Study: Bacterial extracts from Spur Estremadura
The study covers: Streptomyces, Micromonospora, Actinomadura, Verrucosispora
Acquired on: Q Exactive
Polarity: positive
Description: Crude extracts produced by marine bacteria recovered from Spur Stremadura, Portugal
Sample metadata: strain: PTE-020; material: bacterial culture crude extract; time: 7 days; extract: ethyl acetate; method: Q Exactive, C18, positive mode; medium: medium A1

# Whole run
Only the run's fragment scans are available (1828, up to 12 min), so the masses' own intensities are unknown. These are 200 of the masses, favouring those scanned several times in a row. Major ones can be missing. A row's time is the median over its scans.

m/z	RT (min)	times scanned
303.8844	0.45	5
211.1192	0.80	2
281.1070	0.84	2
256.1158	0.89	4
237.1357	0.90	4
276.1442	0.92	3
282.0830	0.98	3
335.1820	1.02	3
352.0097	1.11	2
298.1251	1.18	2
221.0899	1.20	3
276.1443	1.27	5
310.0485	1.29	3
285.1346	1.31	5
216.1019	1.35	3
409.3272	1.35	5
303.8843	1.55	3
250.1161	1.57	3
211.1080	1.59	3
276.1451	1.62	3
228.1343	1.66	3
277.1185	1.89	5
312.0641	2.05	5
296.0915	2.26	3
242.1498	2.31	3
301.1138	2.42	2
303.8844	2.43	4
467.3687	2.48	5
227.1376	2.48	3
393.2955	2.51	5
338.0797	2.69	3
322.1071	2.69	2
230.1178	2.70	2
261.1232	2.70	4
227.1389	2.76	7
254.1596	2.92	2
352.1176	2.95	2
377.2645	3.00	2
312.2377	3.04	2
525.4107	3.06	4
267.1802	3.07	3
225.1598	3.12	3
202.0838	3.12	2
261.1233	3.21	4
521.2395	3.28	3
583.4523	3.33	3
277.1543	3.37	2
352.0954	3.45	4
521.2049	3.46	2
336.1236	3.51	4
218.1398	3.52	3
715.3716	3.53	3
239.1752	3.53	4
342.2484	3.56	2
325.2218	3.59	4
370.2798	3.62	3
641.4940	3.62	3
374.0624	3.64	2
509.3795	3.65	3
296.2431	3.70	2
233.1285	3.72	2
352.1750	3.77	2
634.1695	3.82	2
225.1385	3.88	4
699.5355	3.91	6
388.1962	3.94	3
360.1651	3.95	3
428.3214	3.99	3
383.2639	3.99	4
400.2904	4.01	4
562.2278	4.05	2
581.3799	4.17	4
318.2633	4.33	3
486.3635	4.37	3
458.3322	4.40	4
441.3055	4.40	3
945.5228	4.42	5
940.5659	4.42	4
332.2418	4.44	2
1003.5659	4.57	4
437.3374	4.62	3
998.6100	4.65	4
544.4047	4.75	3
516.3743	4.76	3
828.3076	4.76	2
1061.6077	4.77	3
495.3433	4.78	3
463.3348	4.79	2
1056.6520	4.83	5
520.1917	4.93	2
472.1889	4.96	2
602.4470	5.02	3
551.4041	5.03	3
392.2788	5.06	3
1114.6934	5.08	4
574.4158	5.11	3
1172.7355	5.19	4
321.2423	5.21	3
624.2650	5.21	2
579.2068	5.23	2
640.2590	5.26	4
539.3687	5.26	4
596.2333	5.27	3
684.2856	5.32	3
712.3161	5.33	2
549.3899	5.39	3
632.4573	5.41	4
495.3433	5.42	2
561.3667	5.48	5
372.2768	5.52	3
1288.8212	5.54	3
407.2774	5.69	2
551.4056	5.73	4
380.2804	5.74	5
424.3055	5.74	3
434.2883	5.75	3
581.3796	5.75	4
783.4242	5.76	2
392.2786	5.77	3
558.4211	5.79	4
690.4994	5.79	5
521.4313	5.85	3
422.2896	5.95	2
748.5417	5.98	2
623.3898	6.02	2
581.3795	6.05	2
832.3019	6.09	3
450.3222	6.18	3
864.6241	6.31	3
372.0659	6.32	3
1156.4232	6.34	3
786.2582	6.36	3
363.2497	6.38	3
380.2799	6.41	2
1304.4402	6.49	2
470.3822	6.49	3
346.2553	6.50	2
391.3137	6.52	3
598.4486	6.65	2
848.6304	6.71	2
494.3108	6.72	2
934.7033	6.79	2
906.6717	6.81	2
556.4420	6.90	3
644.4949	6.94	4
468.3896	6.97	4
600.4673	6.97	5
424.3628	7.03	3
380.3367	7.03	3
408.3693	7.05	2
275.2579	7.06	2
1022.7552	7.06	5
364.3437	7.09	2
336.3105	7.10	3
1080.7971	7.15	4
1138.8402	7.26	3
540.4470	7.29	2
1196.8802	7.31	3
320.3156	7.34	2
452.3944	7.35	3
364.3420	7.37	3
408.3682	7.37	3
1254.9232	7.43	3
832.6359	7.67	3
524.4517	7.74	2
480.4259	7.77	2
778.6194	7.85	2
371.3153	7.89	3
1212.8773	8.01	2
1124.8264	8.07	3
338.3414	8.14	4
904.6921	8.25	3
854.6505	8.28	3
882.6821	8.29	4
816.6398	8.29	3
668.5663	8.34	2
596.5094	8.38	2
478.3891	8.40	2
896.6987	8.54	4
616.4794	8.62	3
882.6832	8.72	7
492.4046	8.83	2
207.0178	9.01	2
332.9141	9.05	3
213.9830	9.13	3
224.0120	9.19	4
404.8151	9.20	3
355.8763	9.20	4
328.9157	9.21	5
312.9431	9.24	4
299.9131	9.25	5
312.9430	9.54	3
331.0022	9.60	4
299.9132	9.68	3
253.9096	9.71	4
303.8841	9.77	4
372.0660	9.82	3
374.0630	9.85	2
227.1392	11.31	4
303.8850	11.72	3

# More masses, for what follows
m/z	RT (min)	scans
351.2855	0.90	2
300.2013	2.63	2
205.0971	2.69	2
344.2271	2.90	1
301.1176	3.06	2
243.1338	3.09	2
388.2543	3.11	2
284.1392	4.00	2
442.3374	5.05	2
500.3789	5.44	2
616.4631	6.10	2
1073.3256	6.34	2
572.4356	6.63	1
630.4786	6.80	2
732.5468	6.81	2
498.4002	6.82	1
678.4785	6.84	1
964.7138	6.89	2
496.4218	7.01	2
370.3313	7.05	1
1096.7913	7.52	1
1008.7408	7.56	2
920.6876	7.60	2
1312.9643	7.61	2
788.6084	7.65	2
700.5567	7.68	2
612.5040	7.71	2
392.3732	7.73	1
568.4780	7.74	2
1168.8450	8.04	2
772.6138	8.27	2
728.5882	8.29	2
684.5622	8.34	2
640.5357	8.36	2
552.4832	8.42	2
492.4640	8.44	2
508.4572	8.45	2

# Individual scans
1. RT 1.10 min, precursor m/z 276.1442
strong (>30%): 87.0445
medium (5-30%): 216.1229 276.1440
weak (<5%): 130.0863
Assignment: [M+H]+ of C12H21NO6, probably 2-[bis(2-acetyloxyethyl)amino]ethyl acetate, CC(=O)OCCN(CCOC(C)=O)CCOC(C)=O.
Structure candidates for C12H21NO6 [M+H]+, most likely first: 2-[bis(2-acetyloxyethyl)amino]ethyl acetate, CC(=O)OCCN(CCOC(C)=O)CCOC(C)=O (76%); not listed (24%)
Assigned peaks: 276.1440 C12H22NO6+ (precursor); 216.1229 C10H18NO4+ from *CCN(CCOC(C)=O)CCOC(C)=O; 87.0445 C4H7O2+ from *CCOC(C)=O

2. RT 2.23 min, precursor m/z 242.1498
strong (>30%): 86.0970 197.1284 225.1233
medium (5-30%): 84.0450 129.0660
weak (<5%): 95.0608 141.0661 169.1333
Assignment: Tentatively CC(C)CC1NC(=O)C(CCC(N)=O)NC1=O or a related isomer (C11H19N3O3, [M+H]+).
Assigned peaks: 225.1233 C11H17N2O3+ (NH3 lost); 197.1284 C10H17N2O2+ (CH3NO lost); 141.0661 C6H9N2O2+ (C5H11NO lost); 129.0660 C5H9N2O2+ (C6H11NO lost); 86.0970 C5H12N+ (C6H8N2O3 lost); 84.0450 C4H6NO+ (C7H14N2O2 lost)

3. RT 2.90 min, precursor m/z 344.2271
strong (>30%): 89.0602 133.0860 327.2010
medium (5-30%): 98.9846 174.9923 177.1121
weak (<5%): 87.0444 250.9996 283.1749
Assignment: C14H30O8, seen as [M+NH4]+; assigned to heptaethylene glycol, OCCOCCOCCOCCOCCOCCOCCO.
Structure candidates for C14H30O8 [M+NH4]+, most likely first: heptaethylene glycol, OCCOCCOCCOCCOCCOCCOCCO (94%); not listed (6%)
Assigned peaks: 327.2010 C14H31O8+ (NH3 lost); 177.1121 C8H17O4+ from *CCOCCOCCOCCO; 133.0860 C6H13O3+ from *CCOCCOCCO; 89.0602 C4H9O2+ from *CCOCCO

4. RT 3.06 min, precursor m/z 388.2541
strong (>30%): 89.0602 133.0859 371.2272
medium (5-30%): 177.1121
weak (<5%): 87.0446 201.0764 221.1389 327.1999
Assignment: C16H34O9, seen as [M+NH4]+; assigned to Octaethylene glycol, OCCOCCOCCOCCOCCOCCOCCOCCO. Likely class: Organooxygen compounds.
Structure candidates for C16H34O9 [M+NH4]+, most likely first: Octaethylene glycol, OCCOCCOCCOCCOCCOCCOCCOCCO (91%); not listed (9%)
Assigned peaks: 371.2272 C16H35O9+ (NH3 lost); 201.0764 C9H13O5+; 177.1121 C8H17O4+ from *CCOCCOCCOCCO; 133.0859 C6H13O3+ from *CCOCCOCCO; 89.0602 C4H9O2+ from *CCOCCO

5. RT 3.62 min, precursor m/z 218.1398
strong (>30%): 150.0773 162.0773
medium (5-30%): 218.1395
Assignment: Tentatively 9-methyl-N-(3-methylbut-2-enyl)purin-6-amine, CC(C)=CCNc1ncnc2c1ncn2C (C11H15N5, [M+H]+).
Structure candidates for C11H15N5 [M+H]+, most likely first: 9-methyl-N-(3-methylbut-2-enyl)purin-6-amine, CC(C)=CCNc1ncnc2c1ncn2C (51%); CC(C)=CCNc1ncnc2c1cnn2C (7%); 7-methyl-N-(3-methylbut-2-enyl)purin-6-amine, CC(C)=CCNc1ncnc2ncn(C)c12 (7%); not listed (35%)
Assigned peaks: 218.1395 C11H16N5+ (precursor); 162.0773 C7H8N5+ (C4H8 lost); 150.0773 C6H8N5+ (C5H8 lost)

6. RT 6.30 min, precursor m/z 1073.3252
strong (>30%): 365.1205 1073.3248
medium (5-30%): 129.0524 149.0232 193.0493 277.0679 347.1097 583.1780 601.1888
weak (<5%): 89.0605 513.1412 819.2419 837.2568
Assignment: [M+Na]+ of C52H58O23, probably Cochphthester G, O=C(OCCOCCO)c1ccccc1C(=O)OCCOCCOC(=O)c1ccccc1C(=O)OCCOCCOC(=O)c1ccccc1C(=O)OCCOCCOC(=O)c1ccccc1C(=O)OCCOCCO.
Structure candidates for C52H58O23 [M+Na]+, most likely first: Cochphthester G, O=C(OCCOCCO)c1ccccc1C(=O)OCCOCCOC(=O)c1ccccc1C(=O)OCCOCCOC(=O)c1ccccc1C(=O)OCCOCCOC(=O)c1ccccc1C(=O)OCCOCCO (74%); not listed (26%)
Assigned peaks: 1073.3248 C52H58NaO23+ (precursor); 365.1205 C16H22NaO8+; 347.1097 C16H20NaO7+; 277.0679 C12H14NaO6+; 193.0493 C10H9O4+; 149.0232 C8H5O3+; 129.0524 C4H10NaO3+

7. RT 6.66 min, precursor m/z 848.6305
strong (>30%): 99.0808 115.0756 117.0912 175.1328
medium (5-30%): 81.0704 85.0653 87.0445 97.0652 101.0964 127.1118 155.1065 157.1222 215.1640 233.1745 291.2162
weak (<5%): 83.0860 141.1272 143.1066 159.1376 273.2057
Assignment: Tentatively CC(O)COC(C)COC(C)COC(C)COC(C)COC(C)COC(C)COC(C)COC(C)COC(C)COC(C)COC(C)COC(C)COC(C)CO (C42H86O15, [M+NH4]+).
Structure candidates for C42H86O15 [M+NH4]+, most likely first: CC(O)COC(C)COC(C)COC(C)COC(C)COC(C)COC(C)COC(C)COC(C)COC(C)COC(C)COC(C)COC(C)COC(C)CO (54%); OCCCOCCCOCCCOCCCOCCCOCCCOCCCOCCCOCCCOCCCOCCCOCCCOCCCOCCCO (8%); not listed (38%)
Assigned peaks: 291.2162 C15H31O5+; 233.1745 C12H25O4+; 215.1640 C12H23O3+; 175.1328 C9H19O3+; 159.1376 C9H19O2+; 157.1222 C9H17O2+; 155.1065 C9H15O2+; 143.1066 C8H15O2+; 127.1118 C8H15O+; 117.0912 C6H13O2+; 115.0756 C6H11O2+; 101.0964 C6H13O+; 99.0808 C6H11O+; 97.0652 C6H9O+; 87.0445 C4H7O2+; 85.0653 C5H9O+; 81.0704 C6H9+

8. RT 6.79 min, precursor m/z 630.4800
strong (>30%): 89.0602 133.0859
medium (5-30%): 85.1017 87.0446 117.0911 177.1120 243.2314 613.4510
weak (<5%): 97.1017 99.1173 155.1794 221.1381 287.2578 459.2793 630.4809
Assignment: Tentatively CCCCCCCCCCCOCCOCCOCCOCCOCCOCCOCCOCCOCCOCCO or a related isomer (C31H64O11, [M+NH4]+). Likely class: Organooxygen compounds.
Assigned peaks: 630.4809 C31H68NO11+ (precursor); 613.4510 C31H65O11+ (NH3 lost); 287.2578 C17H35O3+; 243.2314 C15H31O2+; 177.1120 C8H17O4+; 133.0859 C6H13O3+; 117.0911 C6H13O2+; 89.0602 C4H9O2+; 87.0446 C4H7O2+; 85.1017 C6H13+

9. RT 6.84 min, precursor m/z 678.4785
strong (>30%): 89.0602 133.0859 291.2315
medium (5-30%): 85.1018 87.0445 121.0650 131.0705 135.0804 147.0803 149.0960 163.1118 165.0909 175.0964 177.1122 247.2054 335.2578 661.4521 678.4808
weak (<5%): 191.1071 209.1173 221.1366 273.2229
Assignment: Tentatively CCCCCCCCCc1ccc(OCCOCCOCCOCCOCCOCCOCCOCCOCCOCCO)cc1 or a related isomer (C35H64O11, [M+NH4]+).
Structure candidates for C35H64O11 [M+NH4]+, most likely first: CCCCCCCCCc1ccc(OCCOCCOCCOCCOCCOCCOCCOCCOCCOCCO)cc1 (18%); CCCCCCC(C)(C)c1ccc(OCCOCCOCCOCCOCCOCCOCCOCCOCCOCCO)cc1 (14%); CC(C)CC(C)CC(C)c1ccc(OCCOCCOCCOCCOCCOCCOCCOCCOCCOCCO)cc1 (6%); not listed (62%)
Assigned peaks: 678.4808 C35H68NO11+ (precursor); 661.4521 C35H65O11+ (NH3 lost); 335.2578 C21H35O3+; 291.2315 C19H31O2+; 247.2054 C17H27O+; 209.1173 C12H17O3+; 191.1071 C12H15O2+; 177.1122 C8H17O4+; 175.0964 C8H15O4+; 165.0909 C10H13O2+; 163.1118 C11H15O+; 149.0960 C10H13O+; 147.0803 C10H11O+; 135.0804 C9H11O+; 133.0859 C6H13O3+; 131.0705 C6H11O3+; 121.0650 C8H9O+; 89.0602 C4H9O2+; 87.0445 C4H7O2+; 85.1018 C6H13+

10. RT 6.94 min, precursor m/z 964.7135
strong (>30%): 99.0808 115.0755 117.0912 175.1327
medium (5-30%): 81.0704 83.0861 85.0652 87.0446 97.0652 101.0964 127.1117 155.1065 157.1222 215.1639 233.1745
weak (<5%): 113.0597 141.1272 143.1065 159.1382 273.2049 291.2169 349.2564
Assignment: [M+NH4]+ of C48H98O17, probably CC(O)COC(C)COC(C)COC(C)COC(C)COC(C)COC(C)COC(C)COC(C)COC(C)COC(C)COC(C)COC(C)COC(C)COC(C)COC(C)CO. Likely class: Organooxygen compounds.
Structure candidates for C48H98O17 [M+NH4]+, most likely first: CC(O)COC(C)COC(C)COC(C)COC(C)COC(C)COC(C)COC(C)COC(C)COC(C)COC(C)COC(C)COC(C)COC(C)COC(C)COC(C)CO (71%); OCCCOCCCOCCCOCCCOCCCOCCCOCCCOCCCOCCCOCCCOCCCOCCCOCCCOCCCOCCCOCCCO (9%); not listed (20%)
Assigned peaks: 291.2169 C15H31O5+; 273.2049 C15H29O4+; 233.1745 C12H25O4+; 215.1639 C12H23O3+; 175.1327 C9H19O3+; 159.1382 C9H19O2+; 157.1222 C9H17O2+; 155.1065 C9H15O2+; 143.1065 C8H15O2+; 127.1117 C8H15O+; 117.0912 C6H13O2+; 115.0755 C6H11O2+; 101.0964 C6H13O+; 99.0808 C6H11O+; 97.0652 C6H9O+; 87.0446 C4H7O2+; 85.0652 C5H9O+; 83.0861 C6H11+; 81.0704 C6H9+

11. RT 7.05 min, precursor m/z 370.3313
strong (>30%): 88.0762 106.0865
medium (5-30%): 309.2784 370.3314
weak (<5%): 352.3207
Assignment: Likely the lipid FA 18:1 amide of diethanolamine (C22H43NO3, [M+H]+).
Assigned peaks: 370.3314 C22H44NO3+ (precursor); 352.3207 C22H42NO2+ (H2O lost); 309.2784 C20H37O2+ (C2H7NO lost); 106.0865 C4H12NO2+; 88.0762 C4H10NO+

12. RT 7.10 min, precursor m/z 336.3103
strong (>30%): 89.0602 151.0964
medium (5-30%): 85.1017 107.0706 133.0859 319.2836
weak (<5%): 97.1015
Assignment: Tentatively Triethylene Glycol Monododecyl Ether, CCCCCCCCCCCCOCCOCCOCCO or a related isomer (C18H38O4, [M+NH4]+). Likely class: Organooxygen compounds.
Assigned peaks: 319.2836 C18H39O4+ (NH3 lost); 151.0964 C6H15O4+ (C12H27N lost); 107.0706 C4H11O3+; 85.1017 C6H13+

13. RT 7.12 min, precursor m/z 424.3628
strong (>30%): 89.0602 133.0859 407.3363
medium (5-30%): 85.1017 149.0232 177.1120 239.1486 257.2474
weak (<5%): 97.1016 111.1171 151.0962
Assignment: Tentatively Laureth-5, CCCCCCCCCCCCOCCOCCOCCOCCOCCO or a related isomer (C22H46O6, [M+NH4]+). Likely class: Organooxygen compounds.
Assigned peaks: 407.3363 C22H47O6+ (NH3 lost); 239.1486 C10H23O6+ (C12H27N lost); 85.1017 C6H13+

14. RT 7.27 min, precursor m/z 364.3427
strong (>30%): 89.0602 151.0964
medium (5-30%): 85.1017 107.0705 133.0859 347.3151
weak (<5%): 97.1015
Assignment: Tentatively 2-[2-(2-tetradecoxyethoxy)ethoxy]ethanol, CCCCCCCCCCCCCCOCCOCCOCCO or a related isomer (C20H42O4, [M+NH4]+).
Assigned peaks: 347.3151 C20H43O4+ (NH3 lost); 151.0964 C6H15O4+; 107.0705 C4H11O3+; 85.1017 C6H13+

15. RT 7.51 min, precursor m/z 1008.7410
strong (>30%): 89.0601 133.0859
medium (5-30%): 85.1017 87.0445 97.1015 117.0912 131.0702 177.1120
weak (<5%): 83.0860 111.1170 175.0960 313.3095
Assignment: Tentatively CCCCCCCCCCCCCCCCOCCOCCOCCOCCOCCOCCOCCOCCOCCOCCOCCOCCOCCOCCOCCOCCOCCO or a related isomer (C50H102O18, [M+NH4]+).
Assigned peaks: 177.1120 C8H17O4+; 133.0859 C6H13O3+; 131.0702 C6H11O3+; 117.0912 C6H13O2+; 97.1015 C7H13+; 89.0601 C4H9O2+; 87.0445 C4H7O2+; 85.1017 C6H13+; 83.0860 C6H11+

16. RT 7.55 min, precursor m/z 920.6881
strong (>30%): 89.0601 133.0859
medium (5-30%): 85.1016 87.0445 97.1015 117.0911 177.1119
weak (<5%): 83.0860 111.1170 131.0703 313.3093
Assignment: Tentatively CCCCCCCCCCCCCCCCOCCOCCOCCOCCOCCOCCOCCOCCOCCOCCOCCOCCOCCOCCOCCO or a related isomer (C46H94O16, [M+NH4]+). Likely class: Organooxygen compounds.
Structure candidates for C46H94O16 [M+NH4]+, most likely first: CCCCCCCCCCCCCCCCOCCOCCOCCOCCOCCOCCOCCOCCOCCOCCOCCOCCOCCOCCOCCO (37%); not listed (63%)
Assigned peaks: 177.1119 C8H17O4+; 133.0859 C6H13O3+; 131.0703 C6H11O3+; 117.0911 C6H13O2+; 97.1015 C7H13+; 89.0601 C4H9O2+; 87.0445 C4H7O2+; 85.1016 C6H13+; 83.0860 C6H11+

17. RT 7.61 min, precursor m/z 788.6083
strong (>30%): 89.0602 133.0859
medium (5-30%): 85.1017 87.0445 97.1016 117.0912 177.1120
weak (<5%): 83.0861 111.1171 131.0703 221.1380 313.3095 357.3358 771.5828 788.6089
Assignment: Tentatively CCCCCCCCCCCCCCCCOCCOCCOCCOCCOCCOCCOCCOCCOCCOCCOCCOCCO or a related isomer (C40H82O13, [M+NH4]+).
Structure candidates for C40H82O13 [M+NH4]+, most likely first: CCCCCCCCCCCCCCCCOCCOCCOCCOCCOCCOCCOCCOCCOCCOCCOCCOCCO (38%); CCCCCCCCC(CCCCCC)COCCOCCOCCOCCOCCOCCOCCOCCOCCOCCOCCOCCO (5%); CCCCCCCCCCCCC(CC)COCCOCCOCCOCCOCCOCCOCCOCCOCCOCCOCCOCCO (4%); not listed (53%)
Assigned peaks: 788.6089 C40H86NO13+ (precursor); 313.3095 C20H41O2+; 177.1120 C8H17O4+; 133.0859 C6H13O3+; 117.0912 C6H13O2+; 97.1016 C7H13+; 89.0602 C4H9O2+; 87.0445 C4H7O2+; 85.1017 C6H13+; 83.0861 C6H11+

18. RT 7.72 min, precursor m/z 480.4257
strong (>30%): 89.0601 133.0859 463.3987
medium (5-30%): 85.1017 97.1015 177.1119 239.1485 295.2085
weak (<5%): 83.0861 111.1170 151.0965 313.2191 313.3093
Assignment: Tentatively 2-[2-[2-[2-(2-hexadecoxyethoxy)ethoxy]ethoxy]ethoxy]ethanol, CCCCCCCCCCCCCCCCOCCOCCOCCOCCOCCO or a related isomer (C26H54O6, [M+NH4]+). Likely class: Organooxygen compounds.
Assigned peaks: 463.3987 C26H55O6+ (NH3 lost); 239.1485 C10H23O6+; 151.0965 C6H15O4+; 97.1015 C7H13+; 85.1017 C6H13+; 83.0861 C6H11+

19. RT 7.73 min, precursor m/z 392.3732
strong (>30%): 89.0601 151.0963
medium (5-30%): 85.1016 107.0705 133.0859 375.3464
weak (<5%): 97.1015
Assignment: Likely 2-[2-(2-hexadecoxyethoxy)ethoxy]ethanol, CCCCCCCCCCCCCCCCOCCOCCOCCO or a close isomer (C22H46O4, [M+NH4]+).
Assigned peaks: 375.3464 C22H47O4+ (NH3 lost); 151.0963 C6H15O4+; 107.0705 C4H11O3+; 85.1016 C6H13+

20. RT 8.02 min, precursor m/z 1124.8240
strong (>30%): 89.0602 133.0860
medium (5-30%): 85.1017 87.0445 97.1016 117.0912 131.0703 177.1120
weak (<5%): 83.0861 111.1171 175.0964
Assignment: Tentatively CCCCCCCCCCCCCCCCCCOCCOCCOCCOCCOCCOCCOCCOCCOCCOCCOCCOCCOCCOCCOCCOCCOCCOCCOCCO or a related isomer (C56H114O20, [M+NH4]+).
Structure candidates for C56H114O20 [M+NH4]+, most likely first: CCCCCCCCCCCCCCCCCCOCCOCCOCCOCCOCCOCCOCCOCCOCCOCCOCCOCCOCCOCCOCCOCCOCCOCCOCCO (41%); not listed (59%)
Assigned peaks: 177.1120 C8H17O4+; 133.0860 C6H13O3+; 131.0703 C6H11O3+; 117.0912 C6H13O2+; 111.1171 C8H15+; 97.1016 C7H13+; 89.0602 C4H9O2+; 87.0445 C4H7O2+; 85.1017 C6H13+; 83.0861 C6H11+

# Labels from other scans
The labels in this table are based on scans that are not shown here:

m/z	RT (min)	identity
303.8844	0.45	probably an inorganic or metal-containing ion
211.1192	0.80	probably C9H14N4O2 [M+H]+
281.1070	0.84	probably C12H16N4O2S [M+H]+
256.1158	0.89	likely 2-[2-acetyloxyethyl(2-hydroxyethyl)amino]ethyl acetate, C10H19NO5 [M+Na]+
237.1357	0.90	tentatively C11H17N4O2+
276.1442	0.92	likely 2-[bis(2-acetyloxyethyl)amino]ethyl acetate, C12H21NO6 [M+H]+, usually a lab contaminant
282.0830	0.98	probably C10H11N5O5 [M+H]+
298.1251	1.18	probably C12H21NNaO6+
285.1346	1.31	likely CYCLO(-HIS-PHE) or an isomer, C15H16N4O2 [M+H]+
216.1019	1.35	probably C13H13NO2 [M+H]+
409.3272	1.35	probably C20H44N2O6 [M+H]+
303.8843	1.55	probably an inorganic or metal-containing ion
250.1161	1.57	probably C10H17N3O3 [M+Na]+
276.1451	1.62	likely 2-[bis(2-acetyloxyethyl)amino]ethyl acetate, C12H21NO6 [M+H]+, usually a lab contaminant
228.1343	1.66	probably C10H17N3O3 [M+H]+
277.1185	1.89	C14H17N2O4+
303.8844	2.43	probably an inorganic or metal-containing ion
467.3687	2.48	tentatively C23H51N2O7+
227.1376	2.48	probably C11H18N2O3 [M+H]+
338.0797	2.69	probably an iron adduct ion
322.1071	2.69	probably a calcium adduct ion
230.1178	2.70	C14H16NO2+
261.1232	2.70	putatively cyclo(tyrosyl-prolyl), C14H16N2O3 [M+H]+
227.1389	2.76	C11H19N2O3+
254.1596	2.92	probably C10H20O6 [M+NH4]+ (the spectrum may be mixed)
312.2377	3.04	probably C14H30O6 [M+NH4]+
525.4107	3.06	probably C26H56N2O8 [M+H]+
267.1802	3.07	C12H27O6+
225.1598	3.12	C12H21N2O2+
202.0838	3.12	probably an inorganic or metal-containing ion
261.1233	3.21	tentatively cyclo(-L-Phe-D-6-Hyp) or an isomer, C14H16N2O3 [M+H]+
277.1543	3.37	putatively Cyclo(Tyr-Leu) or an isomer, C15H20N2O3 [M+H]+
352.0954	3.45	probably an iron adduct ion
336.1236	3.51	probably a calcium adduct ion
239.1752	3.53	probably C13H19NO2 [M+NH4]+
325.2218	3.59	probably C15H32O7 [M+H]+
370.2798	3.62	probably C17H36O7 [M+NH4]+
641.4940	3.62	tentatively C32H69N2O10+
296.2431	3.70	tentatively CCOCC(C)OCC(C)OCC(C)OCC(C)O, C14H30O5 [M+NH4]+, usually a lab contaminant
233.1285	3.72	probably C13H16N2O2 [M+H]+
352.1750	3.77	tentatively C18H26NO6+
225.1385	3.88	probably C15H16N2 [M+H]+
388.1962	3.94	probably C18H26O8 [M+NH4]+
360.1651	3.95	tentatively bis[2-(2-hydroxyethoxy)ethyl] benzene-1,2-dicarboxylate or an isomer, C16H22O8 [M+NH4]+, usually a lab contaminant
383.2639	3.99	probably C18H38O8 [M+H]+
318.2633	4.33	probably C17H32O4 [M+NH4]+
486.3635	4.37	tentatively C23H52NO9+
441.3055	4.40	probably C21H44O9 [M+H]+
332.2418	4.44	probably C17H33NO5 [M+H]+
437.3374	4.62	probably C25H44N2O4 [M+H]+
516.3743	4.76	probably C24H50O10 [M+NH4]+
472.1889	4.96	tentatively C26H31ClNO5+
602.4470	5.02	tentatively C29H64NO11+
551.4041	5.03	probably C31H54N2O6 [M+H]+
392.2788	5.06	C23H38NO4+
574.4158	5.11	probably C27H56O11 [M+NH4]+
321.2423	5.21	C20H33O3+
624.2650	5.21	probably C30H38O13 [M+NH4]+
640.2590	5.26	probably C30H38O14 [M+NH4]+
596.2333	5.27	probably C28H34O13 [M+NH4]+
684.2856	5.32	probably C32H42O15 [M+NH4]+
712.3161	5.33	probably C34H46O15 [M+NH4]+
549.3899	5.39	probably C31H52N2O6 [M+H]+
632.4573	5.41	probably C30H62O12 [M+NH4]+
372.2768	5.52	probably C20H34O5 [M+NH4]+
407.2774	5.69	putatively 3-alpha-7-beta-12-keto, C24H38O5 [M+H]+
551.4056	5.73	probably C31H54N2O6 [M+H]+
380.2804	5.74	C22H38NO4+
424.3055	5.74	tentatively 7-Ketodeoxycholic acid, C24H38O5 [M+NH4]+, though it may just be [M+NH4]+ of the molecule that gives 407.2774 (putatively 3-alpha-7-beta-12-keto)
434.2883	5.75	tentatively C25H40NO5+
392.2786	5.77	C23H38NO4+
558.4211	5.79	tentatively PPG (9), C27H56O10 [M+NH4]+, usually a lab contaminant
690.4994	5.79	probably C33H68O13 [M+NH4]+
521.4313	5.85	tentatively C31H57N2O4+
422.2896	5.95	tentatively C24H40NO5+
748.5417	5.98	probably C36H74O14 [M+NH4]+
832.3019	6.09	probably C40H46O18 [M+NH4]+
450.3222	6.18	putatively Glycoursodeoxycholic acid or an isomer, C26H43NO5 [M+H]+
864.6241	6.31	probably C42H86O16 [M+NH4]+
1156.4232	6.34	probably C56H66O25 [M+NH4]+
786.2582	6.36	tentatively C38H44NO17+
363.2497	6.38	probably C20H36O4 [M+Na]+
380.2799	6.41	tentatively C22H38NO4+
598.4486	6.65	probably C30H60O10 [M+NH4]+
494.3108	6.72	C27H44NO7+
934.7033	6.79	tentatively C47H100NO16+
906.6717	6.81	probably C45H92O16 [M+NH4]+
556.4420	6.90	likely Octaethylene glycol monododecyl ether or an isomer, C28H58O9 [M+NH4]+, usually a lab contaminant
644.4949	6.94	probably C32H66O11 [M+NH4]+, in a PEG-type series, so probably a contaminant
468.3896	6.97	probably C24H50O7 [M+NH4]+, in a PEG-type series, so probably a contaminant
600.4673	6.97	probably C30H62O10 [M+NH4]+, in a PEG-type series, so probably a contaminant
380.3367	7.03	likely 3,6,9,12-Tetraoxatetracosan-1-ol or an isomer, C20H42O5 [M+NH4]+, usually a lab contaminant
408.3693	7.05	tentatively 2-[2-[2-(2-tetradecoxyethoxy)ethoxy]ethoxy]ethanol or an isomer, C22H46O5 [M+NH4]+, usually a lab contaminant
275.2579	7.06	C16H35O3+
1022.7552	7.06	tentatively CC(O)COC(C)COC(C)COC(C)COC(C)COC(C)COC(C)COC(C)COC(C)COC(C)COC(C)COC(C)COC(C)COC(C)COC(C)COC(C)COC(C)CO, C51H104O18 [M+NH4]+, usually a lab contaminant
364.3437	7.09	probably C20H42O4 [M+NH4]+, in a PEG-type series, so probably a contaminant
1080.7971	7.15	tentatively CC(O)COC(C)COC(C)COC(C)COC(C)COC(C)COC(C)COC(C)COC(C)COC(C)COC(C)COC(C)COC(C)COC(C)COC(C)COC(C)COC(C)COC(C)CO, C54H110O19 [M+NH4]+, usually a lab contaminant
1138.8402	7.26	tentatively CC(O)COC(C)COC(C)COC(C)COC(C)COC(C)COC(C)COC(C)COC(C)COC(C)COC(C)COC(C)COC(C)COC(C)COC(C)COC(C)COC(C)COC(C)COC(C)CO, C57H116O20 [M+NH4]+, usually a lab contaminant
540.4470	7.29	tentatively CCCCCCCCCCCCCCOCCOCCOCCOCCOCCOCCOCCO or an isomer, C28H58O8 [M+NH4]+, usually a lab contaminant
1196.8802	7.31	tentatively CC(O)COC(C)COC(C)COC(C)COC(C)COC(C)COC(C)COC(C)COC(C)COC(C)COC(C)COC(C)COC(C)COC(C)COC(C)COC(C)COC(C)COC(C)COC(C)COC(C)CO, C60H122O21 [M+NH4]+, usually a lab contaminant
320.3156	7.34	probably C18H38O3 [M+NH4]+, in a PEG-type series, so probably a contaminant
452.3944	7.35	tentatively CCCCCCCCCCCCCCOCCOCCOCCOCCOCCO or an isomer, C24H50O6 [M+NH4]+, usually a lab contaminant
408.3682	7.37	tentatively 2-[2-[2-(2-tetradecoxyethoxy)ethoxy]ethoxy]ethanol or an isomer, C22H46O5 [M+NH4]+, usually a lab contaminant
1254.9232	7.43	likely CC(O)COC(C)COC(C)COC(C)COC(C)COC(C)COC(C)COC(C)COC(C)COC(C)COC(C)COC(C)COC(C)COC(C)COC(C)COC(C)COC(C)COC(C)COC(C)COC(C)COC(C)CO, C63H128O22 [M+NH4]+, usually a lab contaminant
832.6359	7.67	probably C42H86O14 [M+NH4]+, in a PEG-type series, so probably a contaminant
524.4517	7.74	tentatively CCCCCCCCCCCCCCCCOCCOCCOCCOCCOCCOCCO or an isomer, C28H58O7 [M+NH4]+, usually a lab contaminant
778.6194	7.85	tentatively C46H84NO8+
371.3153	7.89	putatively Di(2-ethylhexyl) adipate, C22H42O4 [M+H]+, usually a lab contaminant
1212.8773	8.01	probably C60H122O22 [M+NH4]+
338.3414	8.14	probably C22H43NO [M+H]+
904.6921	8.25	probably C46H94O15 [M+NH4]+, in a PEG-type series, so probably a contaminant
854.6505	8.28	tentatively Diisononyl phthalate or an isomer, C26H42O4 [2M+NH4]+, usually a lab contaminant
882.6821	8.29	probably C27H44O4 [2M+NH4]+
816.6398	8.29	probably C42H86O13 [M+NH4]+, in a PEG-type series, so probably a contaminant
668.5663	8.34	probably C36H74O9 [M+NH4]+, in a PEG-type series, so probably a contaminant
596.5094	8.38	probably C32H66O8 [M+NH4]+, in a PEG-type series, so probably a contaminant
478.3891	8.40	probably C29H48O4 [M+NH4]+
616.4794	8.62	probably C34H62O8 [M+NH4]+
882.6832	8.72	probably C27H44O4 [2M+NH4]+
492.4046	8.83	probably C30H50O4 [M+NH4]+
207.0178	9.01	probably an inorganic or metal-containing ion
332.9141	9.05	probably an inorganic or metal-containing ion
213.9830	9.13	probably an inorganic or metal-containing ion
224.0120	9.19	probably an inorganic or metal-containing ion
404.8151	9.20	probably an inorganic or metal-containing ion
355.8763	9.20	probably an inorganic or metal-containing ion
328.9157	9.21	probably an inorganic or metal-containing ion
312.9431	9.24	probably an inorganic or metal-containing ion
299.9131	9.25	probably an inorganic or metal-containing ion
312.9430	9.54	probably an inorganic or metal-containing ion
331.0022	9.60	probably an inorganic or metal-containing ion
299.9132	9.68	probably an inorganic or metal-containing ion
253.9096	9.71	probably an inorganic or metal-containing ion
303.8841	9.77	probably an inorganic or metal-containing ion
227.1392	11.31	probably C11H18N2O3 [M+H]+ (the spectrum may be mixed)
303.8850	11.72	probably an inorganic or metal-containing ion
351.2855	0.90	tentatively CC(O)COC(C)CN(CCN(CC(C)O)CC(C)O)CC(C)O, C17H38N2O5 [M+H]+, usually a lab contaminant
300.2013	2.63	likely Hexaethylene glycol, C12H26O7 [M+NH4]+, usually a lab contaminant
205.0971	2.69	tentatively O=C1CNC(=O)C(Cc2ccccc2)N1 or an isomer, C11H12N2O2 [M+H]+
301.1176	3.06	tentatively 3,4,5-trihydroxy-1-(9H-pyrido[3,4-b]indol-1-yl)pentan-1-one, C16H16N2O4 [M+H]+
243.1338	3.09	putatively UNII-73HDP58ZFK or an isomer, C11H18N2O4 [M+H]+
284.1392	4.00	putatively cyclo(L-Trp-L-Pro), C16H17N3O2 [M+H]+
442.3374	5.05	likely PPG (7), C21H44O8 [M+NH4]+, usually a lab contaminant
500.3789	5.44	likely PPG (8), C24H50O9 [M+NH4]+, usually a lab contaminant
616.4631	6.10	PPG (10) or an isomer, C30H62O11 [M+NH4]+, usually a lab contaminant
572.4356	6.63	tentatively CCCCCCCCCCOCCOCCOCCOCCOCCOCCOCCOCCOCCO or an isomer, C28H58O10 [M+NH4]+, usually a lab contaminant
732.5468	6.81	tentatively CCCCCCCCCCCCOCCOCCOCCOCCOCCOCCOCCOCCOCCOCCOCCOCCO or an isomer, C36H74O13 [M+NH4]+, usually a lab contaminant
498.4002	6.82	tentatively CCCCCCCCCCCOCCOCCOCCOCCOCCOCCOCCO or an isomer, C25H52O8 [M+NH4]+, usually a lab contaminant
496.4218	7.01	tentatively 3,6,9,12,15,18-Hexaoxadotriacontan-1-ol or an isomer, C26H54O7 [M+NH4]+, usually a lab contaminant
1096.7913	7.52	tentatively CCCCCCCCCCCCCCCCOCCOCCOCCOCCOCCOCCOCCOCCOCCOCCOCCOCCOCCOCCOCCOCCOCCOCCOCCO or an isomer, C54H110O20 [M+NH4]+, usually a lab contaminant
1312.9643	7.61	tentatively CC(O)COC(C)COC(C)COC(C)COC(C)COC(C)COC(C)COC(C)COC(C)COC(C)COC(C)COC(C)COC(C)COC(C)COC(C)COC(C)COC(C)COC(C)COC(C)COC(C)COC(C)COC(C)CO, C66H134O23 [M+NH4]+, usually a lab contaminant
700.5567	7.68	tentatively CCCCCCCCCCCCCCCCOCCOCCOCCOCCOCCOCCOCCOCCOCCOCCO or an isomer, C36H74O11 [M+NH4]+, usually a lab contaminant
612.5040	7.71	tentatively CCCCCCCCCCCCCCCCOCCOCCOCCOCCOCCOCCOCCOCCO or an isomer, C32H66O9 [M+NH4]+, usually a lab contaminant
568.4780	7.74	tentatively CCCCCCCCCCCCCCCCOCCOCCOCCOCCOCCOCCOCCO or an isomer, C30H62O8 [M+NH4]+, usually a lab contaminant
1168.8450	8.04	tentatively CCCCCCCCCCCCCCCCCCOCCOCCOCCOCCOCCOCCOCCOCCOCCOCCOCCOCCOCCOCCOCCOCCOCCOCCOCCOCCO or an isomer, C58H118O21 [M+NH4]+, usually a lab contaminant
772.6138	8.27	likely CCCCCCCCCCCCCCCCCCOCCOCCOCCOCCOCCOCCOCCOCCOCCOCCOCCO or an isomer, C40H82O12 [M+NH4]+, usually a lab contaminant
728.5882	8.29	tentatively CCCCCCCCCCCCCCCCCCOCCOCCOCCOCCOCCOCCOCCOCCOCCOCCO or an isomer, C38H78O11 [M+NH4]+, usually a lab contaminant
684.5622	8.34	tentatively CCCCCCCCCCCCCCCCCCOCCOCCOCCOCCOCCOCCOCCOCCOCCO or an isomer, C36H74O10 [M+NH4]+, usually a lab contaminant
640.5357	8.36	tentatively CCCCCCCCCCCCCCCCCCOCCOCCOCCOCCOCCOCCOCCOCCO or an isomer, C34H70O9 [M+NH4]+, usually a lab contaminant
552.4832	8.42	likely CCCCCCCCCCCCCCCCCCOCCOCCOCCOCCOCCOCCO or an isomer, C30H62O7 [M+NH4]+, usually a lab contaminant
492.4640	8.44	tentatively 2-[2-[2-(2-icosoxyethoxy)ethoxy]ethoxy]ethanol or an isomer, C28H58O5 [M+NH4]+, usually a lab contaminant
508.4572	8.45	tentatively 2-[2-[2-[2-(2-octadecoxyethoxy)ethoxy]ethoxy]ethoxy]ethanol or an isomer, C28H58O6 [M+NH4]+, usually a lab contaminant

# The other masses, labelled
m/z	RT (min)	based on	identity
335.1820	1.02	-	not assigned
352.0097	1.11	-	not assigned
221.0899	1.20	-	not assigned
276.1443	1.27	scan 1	likely 2-[bis(2-acetyloxyethyl)amino]ethyl acetate, C12H21NO6 [M+H]+, usually a lab contaminant
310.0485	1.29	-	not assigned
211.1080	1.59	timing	probably [M+H-NH3]+ of the molecule that gives 228.1343 (C10H17N3O3)
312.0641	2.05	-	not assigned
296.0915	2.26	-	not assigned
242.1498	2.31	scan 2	tentatively CC(C)CC1NC(=O)C(CCC(N)=O)NC1=O or an isomer, C11H19N3O3 [M+H]+
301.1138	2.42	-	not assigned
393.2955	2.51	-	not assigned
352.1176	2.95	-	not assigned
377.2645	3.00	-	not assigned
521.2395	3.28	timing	probably [2M+H]+ of the molecule that gives 261.1233 (tentatively cyclo(-L-Phe-D-6-Hyp) or an isomer)
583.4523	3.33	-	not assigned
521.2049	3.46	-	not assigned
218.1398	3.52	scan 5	tentatively 9-methyl-N-(3-methylbut-2-enyl)purin-6-amine, C11H15N5 [M+H]+
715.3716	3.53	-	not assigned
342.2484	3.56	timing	probably [M+NH4]+ of the molecule that gives 325.2218 (C15H32O7)
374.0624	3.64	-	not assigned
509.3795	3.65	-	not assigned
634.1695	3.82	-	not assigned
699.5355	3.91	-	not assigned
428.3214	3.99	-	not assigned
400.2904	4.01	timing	probably [M+NH4]+ of the molecule that gives 383.2639 (C18H38O8)
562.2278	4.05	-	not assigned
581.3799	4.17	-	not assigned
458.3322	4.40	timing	probably [M+NH4]+ of the molecule that gives 441.3055 (C21H44O9)
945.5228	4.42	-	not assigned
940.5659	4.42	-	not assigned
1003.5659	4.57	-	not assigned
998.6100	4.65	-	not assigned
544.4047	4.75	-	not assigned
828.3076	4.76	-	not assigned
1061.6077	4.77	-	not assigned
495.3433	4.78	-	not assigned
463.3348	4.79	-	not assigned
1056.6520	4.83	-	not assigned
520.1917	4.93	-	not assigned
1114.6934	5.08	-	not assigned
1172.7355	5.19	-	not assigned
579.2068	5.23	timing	probably [M+H]+ of the molecule that gives 596.2333 (C28H34O13)
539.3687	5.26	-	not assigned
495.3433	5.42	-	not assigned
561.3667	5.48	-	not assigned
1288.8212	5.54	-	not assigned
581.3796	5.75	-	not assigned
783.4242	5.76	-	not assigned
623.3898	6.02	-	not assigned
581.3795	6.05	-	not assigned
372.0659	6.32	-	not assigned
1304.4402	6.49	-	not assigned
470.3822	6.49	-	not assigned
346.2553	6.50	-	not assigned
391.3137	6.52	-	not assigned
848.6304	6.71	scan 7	tentatively CC(O)COC(C)COC(C)COC(C)COC(C)COC(C)COC(C)COC(C)COC(C)COC(C)COC(C)COC(C)COC(C)COC(C)CO, C42H86O15 [M+NH4]+, usually a lab contaminant
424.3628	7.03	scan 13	tentatively Laureth-5 or an isomer, C22H46O6 [M+NH4]+, usually a lab contaminant
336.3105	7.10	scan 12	tentatively Triethylene Glycol Monododecyl Ether or an isomer, C18H38O4 [M+NH4]+, usually a lab contaminant
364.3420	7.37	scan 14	tentatively 2-[2-(2-tetradecoxyethoxy)ethoxy]ethanol or an isomer, C20H42O4 [M+NH4]+, usually a lab contaminant
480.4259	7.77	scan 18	tentatively 2-[2-[2-[2-(2-hexadecoxyethoxy)ethoxy]ethoxy]ethoxy]ethanol or an isomer, C26H54O6 [M+NH4]+, usually a lab contaminant
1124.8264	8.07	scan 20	tentatively CCCCCCCCCCCCCCCCCCOCCOCCOCCOCCOCCOCCOCCOCCOCCOCCOCCOCCOCCOCCOCCOCCOCCOCCOCCO or an isomer, C56H114O20 [M+NH4]+, usually a lab contaminant
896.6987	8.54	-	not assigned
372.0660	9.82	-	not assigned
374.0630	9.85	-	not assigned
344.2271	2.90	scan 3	heptaethylene glycol, C14H30O8 [M+NH4]+, usually a lab contaminant
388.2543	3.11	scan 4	Octaethylene glycol, C16H34O9 [M+NH4]+, usually a lab contaminant
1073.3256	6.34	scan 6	likely Cochphthester G, C52H58O23 [M+Na]+
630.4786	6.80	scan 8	tentatively CCCCCCCCCCCOCCOCCOCCOCCOCCOCCOCCOCCOCCOCCO or an isomer, C31H64O11 [M+NH4]+, usually a lab contaminant
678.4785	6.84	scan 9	tentatively CCCCCCCCCc1ccc(OCCOCCOCCOCCOCCOCCOCCOCCOCCOCCO)cc1 or an isomer, C35H64O11 [M+NH4]+, usually a lab contaminant
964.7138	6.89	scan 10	likely CC(O)COC(C)COC(C)COC(C)COC(C)COC(C)COC(C)COC(C)COC(C)COC(C)COC(C)COC(C)COC(C)COC(C)COC(C)COC(C)CO, C48H98O17 [M+NH4]+, usually a lab contaminant
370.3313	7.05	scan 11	likely FA 18:1 amide of diethanolamine, C22H43NO3 [M+H]+, usually a lab contaminant
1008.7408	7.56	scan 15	tentatively CCCCCCCCCCCCCCCCOCCOCCOCCOCCOCCOCCOCCOCCOCCOCCOCCOCCOCCOCCOCCOCCOCCO or an isomer, C50H102O18 [M+NH4]+, usually a lab contaminant
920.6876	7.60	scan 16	tentatively CCCCCCCCCCCCCCCCOCCOCCOCCOCCOCCOCCOCCOCCOCCOCCOCCOCCOCCOCCOCCO or an isomer, C46H94O16 [M+NH4]+, usually a lab contaminant
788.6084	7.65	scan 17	tentatively CCCCCCCCCCCCCCCCOCCOCCOCCOCCOCCOCCOCCOCCOCCOCCOCCOCCO or an isomer, C40H82O13 [M+NH4]+, usually a lab contaminant
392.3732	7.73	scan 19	likely 2-[2-(2-hexadecoxyethoxy)ethoxy]ethanol or an isomer, C22H46O4 [M+NH4]+, usually a lab contaminant

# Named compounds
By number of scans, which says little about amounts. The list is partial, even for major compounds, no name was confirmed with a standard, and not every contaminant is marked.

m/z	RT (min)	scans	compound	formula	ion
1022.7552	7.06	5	tentatively CC(O)COC(C)COC(C)COC(C)COC(C)COC(C)COC(C)COC(C)COC(C)COC(C)COC(C)COC(C)COC(C)COC(C)COC(C)COC(C)COC(C)CO, usually a lab contaminant	C51H104O18	[M+NH4]+
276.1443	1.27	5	likely 2-[bis(2-acetyloxyethyl)amino]ethyl acetate, usually a lab contaminant	C12H21NO6	[M+H]+
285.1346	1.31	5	likely CYCLO(-HIS-PHE) or an isomer	C15H16N4O2	[M+H]+
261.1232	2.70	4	putatively cyclo(tyrosyl-prolyl)	C14H16N2O3	[M+H]+
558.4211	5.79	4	tentatively PPG (9), usually a lab contaminant	C27H56O10	[M+NH4]+
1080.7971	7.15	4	tentatively CC(O)COC(C)COC(C)COC(C)COC(C)COC(C)COC(C)COC(C)COC(C)COC(C)COC(C)COC(C)COC(C)COC(C)COC(C)COC(C)COC(C)COC(C)CO, usually a lab contaminant	C54H110O19	[M+NH4]+
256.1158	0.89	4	likely 2-[2-acetyloxyethyl(2-hydroxyethyl)amino]ethyl acetate	C10H19NO5	[M+Na]+
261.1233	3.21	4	tentatively cyclo(-L-Phe-D-6-Hyp) or an isomer	C14H16N2O3	[M+H]+
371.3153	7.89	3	putatively Di(2-ethylhexyl) adipate, usually a lab contaminant	C22H42O4	[M+H]+
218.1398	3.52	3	tentatively 9-methyl-N-(3-methylbut-2-enyl)purin-6-amine	C11H15N5	[M+H]+
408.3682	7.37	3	tentatively 2-[2-[2-(2-tetradecoxyethoxy)ethoxy]ethoxy]ethanol or an isomer, usually a lab contaminant	C22H46O5	[M+NH4]+
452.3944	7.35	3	tentatively CCCCCCCCCCCCCCOCCOCCOCCOCCOCCO or an isomer, usually a lab contaminant	C24H50O6	[M+NH4]+
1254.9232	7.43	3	likely CC(O)COC(C)COC(C)COC(C)COC(C)COC(C)COC(C)COC(C)COC(C)COC(C)COC(C)COC(C)COC(C)COC(C)COC(C)COC(C)COC(C)COC(C)COC(C)COC(C)COC(C)CO, usually a lab contaminant	C63H128O22	[M+NH4]+
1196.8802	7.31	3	tentatively CC(O)COC(C)COC(C)COC(C)COC(C)COC(C)COC(C)COC(C)COC(C)COC(C)COC(C)COC(C)COC(C)COC(C)COC(C)COC(C)COC(C)COC(C)COC(C)COC(C)CO, usually a lab contaminant	C60H122O21	[M+NH4]+
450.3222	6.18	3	putatively Glycoursodeoxycholic acid or an isomer	C26H43NO5	[M+H]+
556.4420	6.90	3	likely Octaethylene glycol monododecyl ether or an isomer, usually a lab contaminant	C28H58O9	[M+NH4]+
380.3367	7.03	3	likely 3,6,9,12-Tetraoxatetracosan-1-ol or an isomer, usually a lab contaminant	C20H42O5	[M+NH4]+
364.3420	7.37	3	tentatively 2-[2-(2-tetradecoxyethoxy)ethoxy]ethanol or an isomer, usually a lab contaminant	C20H42O4	[M+NH4]+
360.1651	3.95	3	tentatively bis[2-(2-hydroxyethoxy)ethyl] benzene-1,2-dicarboxylate or an isomer, usually a lab contaminant	C16H22O8	[M+NH4]+
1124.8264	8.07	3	tentatively CCCCCCCCCCCCCCCCCCOCCOCCOCCOCCOCCOCCOCCOCCOCCOCCOCCOCCOCCOCCOCCOCCOCCOCCOCCO or an isomer, usually a lab contaminant	C56H114O20	[M+NH4]+
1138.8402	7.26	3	tentatively CC(O)COC(C)COC(C)COC(C)COC(C)COC(C)COC(C)COC(C)COC(C)COC(C)COC(C)COC(C)COC(C)COC(C)COC(C)COC(C)COC(C)COC(C)COC(C)CO, usually a lab contaminant	C57H116O20	[M+NH4]+
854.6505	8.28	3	tentatively Diisononyl phthalate or an isomer, usually a lab contaminant	C26H42O4	[2M+NH4]+
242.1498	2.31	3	tentatively CC(C)CC1NC(=O)C(CCC(N)=O)NC1=O or an isomer	C11H19N3O3	[M+H]+
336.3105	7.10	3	tentatively Triethylene Glycol Monododecyl Ether or an isomer, usually a lab contaminant	C18H38O4	[M+NH4]+
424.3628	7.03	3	tentatively Laureth-5 or an isomer, usually a lab contaminant	C22H46O6	[M+NH4]+
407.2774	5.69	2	putatively 3-alpha-7-beta-12-keto	C24H38O5	[M+H]+
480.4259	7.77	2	tentatively 2-[2-[2-[2-(2-hexadecoxyethoxy)ethoxy]ethoxy]ethoxy]ethanol or an isomer, usually a lab contaminant	C26H54O6	[M+NH4]+
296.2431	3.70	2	tentatively CCOCC(C)OCC(C)OCC(C)OCC(C)O, usually a lab contaminant	C14H30O5	[M+NH4]+
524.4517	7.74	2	tentatively CCCCCCCCCCCCCCCCOCCOCCOCCOCCOCCOCCO or an isomer, usually a lab contaminant	C28H58O7	[M+NH4]+
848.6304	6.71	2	tentatively CC(O)COC(C)COC(C)COC(C)COC(C)COC(C)COC(C)COC(C)COC(C)COC(C)COC(C)COC(C)COC(C)COC(C)CO, usually a lab contaminant	C42H86O15	[M+NH4]+
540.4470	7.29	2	tentatively CCCCCCCCCCCCCCOCCOCCOCCOCCOCCOCCOCCO or an isomer, usually a lab contaminant	C28H58O8	[M+NH4]+
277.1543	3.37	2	putatively Cyclo(Tyr-Leu) or an isomer	C15H20N2O3	[M+H]+
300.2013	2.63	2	likely Hexaethylene glycol, usually a lab contaminant	C12H26O7	[M+NH4]+
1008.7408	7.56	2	tentatively CCCCCCCCCCCCCCCCOCCOCCOCCOCCOCCOCCOCCOCCOCCOCCOCCOCCOCCOCCOCCOCCOCCO or an isomer, usually a lab contaminant	C50H102O18	[M+NH4]+
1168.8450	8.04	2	tentatively CCCCCCCCCCCCCCCCCCOCCOCCOCCOCCOCCOCCOCCOCCOCCOCCOCCOCCOCCOCCOCCOCCOCCOCCOCCOCCO or an isomer, usually a lab contaminant	C58H118O21	[M+NH4]+
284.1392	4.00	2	putatively cyclo(L-Trp-L-Pro)	C16H17N3O2	[M+H]+
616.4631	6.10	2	PPG (10) or an isomer, usually a lab contaminant	C30H62O11	[M+NH4]+
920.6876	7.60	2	tentatively CCCCCCCCCCCCCCCCOCCOCCOCCOCCOCCOCCOCCOCCOCCOCCOCCOCCOCCOCCOCCO or an isomer, usually a lab contaminant	C46H94O16	[M+NH4]+
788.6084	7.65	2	tentatively CCCCCCCCCCCCCCCCOCCOCCOCCOCCOCCOCCOCCOCCOCCOCCOCCOCCO or an isomer, usually a lab contaminant	C40H82O13	[M+NH4]+
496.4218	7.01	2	tentatively 3,6,9,12,15,18-Hexaoxadotriacontan-1-ol or an isomer, usually a lab contaminant	C26H54O7	[M+NH4]+
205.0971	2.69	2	tentatively O=C1CNC(=O)C(Cc2ccccc2)N1 or an isomer	C11H12N2O2	[M+H]+
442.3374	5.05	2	likely PPG (7), usually a lab contaminant	C21H44O8	[M+NH4]+
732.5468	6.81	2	tentatively CCCCCCCCCCCCOCCOCCOCCOCCOCCOCCOCCOCCOCCOCCOCCOCCO or an isomer, usually a lab contaminant	C36H74O13	[M+NH4]+
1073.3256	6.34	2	likely Cochphthester G	C52H58O23	[M+Na]+
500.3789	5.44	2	likely PPG (8), usually a lab contaminant	C24H50O9	[M+NH4]+
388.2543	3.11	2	Octaethylene glycol, usually a lab contaminant	C16H34O9	[M+NH4]+
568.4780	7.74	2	tentatively CCCCCCCCCCCCCCCCOCCOCCOCCOCCOCCOCCOCCO or an isomer, usually a lab contaminant	C30H62O8	[M+NH4]+
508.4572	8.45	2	tentatively 2-[2-[2-[2-(2-octadecoxyethoxy)ethoxy]ethoxy]ethoxy]ethanol or an isomer, usually a lab contaminant	C28H58O6	[M+NH4]+
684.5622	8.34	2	tentatively CCCCCCCCCCCCCCCCCCOCCOCCOCCOCCOCCOCCOCCOCCOCCO or an isomer, usually a lab contaminant	C36H74O10	[M+NH4]+
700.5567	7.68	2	tentatively CCCCCCCCCCCCCCCCOCCOCCOCCOCCOCCOCCOCCOCCOCCOCCO or an isomer, usually a lab contaminant	C36H74O11	[M+NH4]+
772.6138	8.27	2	likely CCCCCCCCCCCCCCCCCCOCCOCCOCCOCCOCCOCCOCCOCCOCCOCCOCCO or an isomer, usually a lab contaminant	C40H82O12	[M+NH4]+
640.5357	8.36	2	tentatively CCCCCCCCCCCCCCCCCCOCCOCCOCCOCCOCCOCCOCCOCCO or an isomer, usually a lab contaminant	C34H70O9	[M+NH4]+
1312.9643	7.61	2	tentatively CC(O)COC(C)COC(C)COC(C)COC(C)COC(C)COC(C)COC(C)COC(C)COC(C)COC(C)COC(C)COC(C)COC(C)COC(C)COC(C)COC(C)COC(C)COC(C)COC(C)COC(C)COC(C)CO, usually a lab contaminant	C66H134O23	[M+NH4]+
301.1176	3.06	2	tentatively 3,4,5-trihydroxy-1-(9H-pyrido[3,4-b]indol-1-yl)pentan-1-one	C16H16N2O4	[M+H]+
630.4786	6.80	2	tentatively CCCCCCCCCCCOCCOCCOCCOCCOCCOCCOCCOCCOCCOCCO or an isomer, usually a lab contaminant	C31H64O11	[M+NH4]+
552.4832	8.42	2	likely CCCCCCCCCCCCCCCCCCOCCOCCOCCOCCOCCOCCO or an isomer, usually a lab contaminant	C30H62O7	[M+NH4]+
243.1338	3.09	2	putatively UNII-73HDP58ZFK or an isomer	C11H18N2O4	[M+H]+
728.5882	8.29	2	tentatively CCCCCCCCCCCCCCCCCCOCCOCCOCCOCCOCCOCCOCCOCCOCCOCCO or an isomer, usually a lab contaminant	C38H78O11	[M+NH4]+
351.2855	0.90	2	tentatively CC(O)COC(C)CN(CCN(CC(C)O)CC(C)O)CC(C)O, usually a lab contaminant	C17H38N2O5	[M+H]+
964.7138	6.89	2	likely CC(O)COC(C)COC(C)COC(C)COC(C)COC(C)COC(C)COC(C)COC(C)COC(C)COC(C)COC(C)COC(C)COC(C)COC(C)COC(C)CO, usually a lab contaminant	C48H98O17	[M+NH4]+
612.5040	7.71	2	tentatively CCCCCCCCCCCCCCCCOCCOCCOCCOCCOCCOCCOCCOCCO or an isomer, usually a lab contaminant	C32H66O9	[M+NH4]+
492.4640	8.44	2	tentatively 2-[2-[2-(2-icosoxyethoxy)ethoxy]ethoxy]ethanol or an isomer, usually a lab contaminant	C28H58O5	[M+NH4]+
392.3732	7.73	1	likely 2-[2-(2-hexadecoxyethoxy)ethoxy]ethanol or an isomer, usually a lab contaminant	C22H46O4	[M+NH4]+
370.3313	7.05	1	likely FA 18:1 amide of diethanolamine, usually a lab contaminant	C22H43NO3	[M+H]+
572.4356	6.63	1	tentatively CCCCCCCCCCOCCOCCOCCOCCOCCOCCOCCOCCOCCO or an isomer, usually a lab contaminant	C28H58O10	[M+NH4]+
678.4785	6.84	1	tentatively CCCCCCCCCc1ccc(OCCOCCOCCOCCOCCOCCOCCOCCOCCOCCO)cc1 or an isomer, usually a lab contaminant	C35H64O11	[M+NH4]+
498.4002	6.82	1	tentatively CCCCCCCCCCCOCCOCCOCCOCCOCCOCCOCCO or an isomer, usually a lab contaminant	C25H52O8	[M+NH4]+
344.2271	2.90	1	heptaethylene glycol, usually a lab contaminant	C14H30O8	[M+NH4]+
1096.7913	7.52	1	tentatively CCCCCCCCCCCCCCCCOCCOCCOCCOCCOCCOCCOCCOCCOCCOCCOCCOCCOCCOCCOCCOCCOCCOCCOCCO or an isomer, usually a lab contaminant	C54H110O20	[M+NH4]+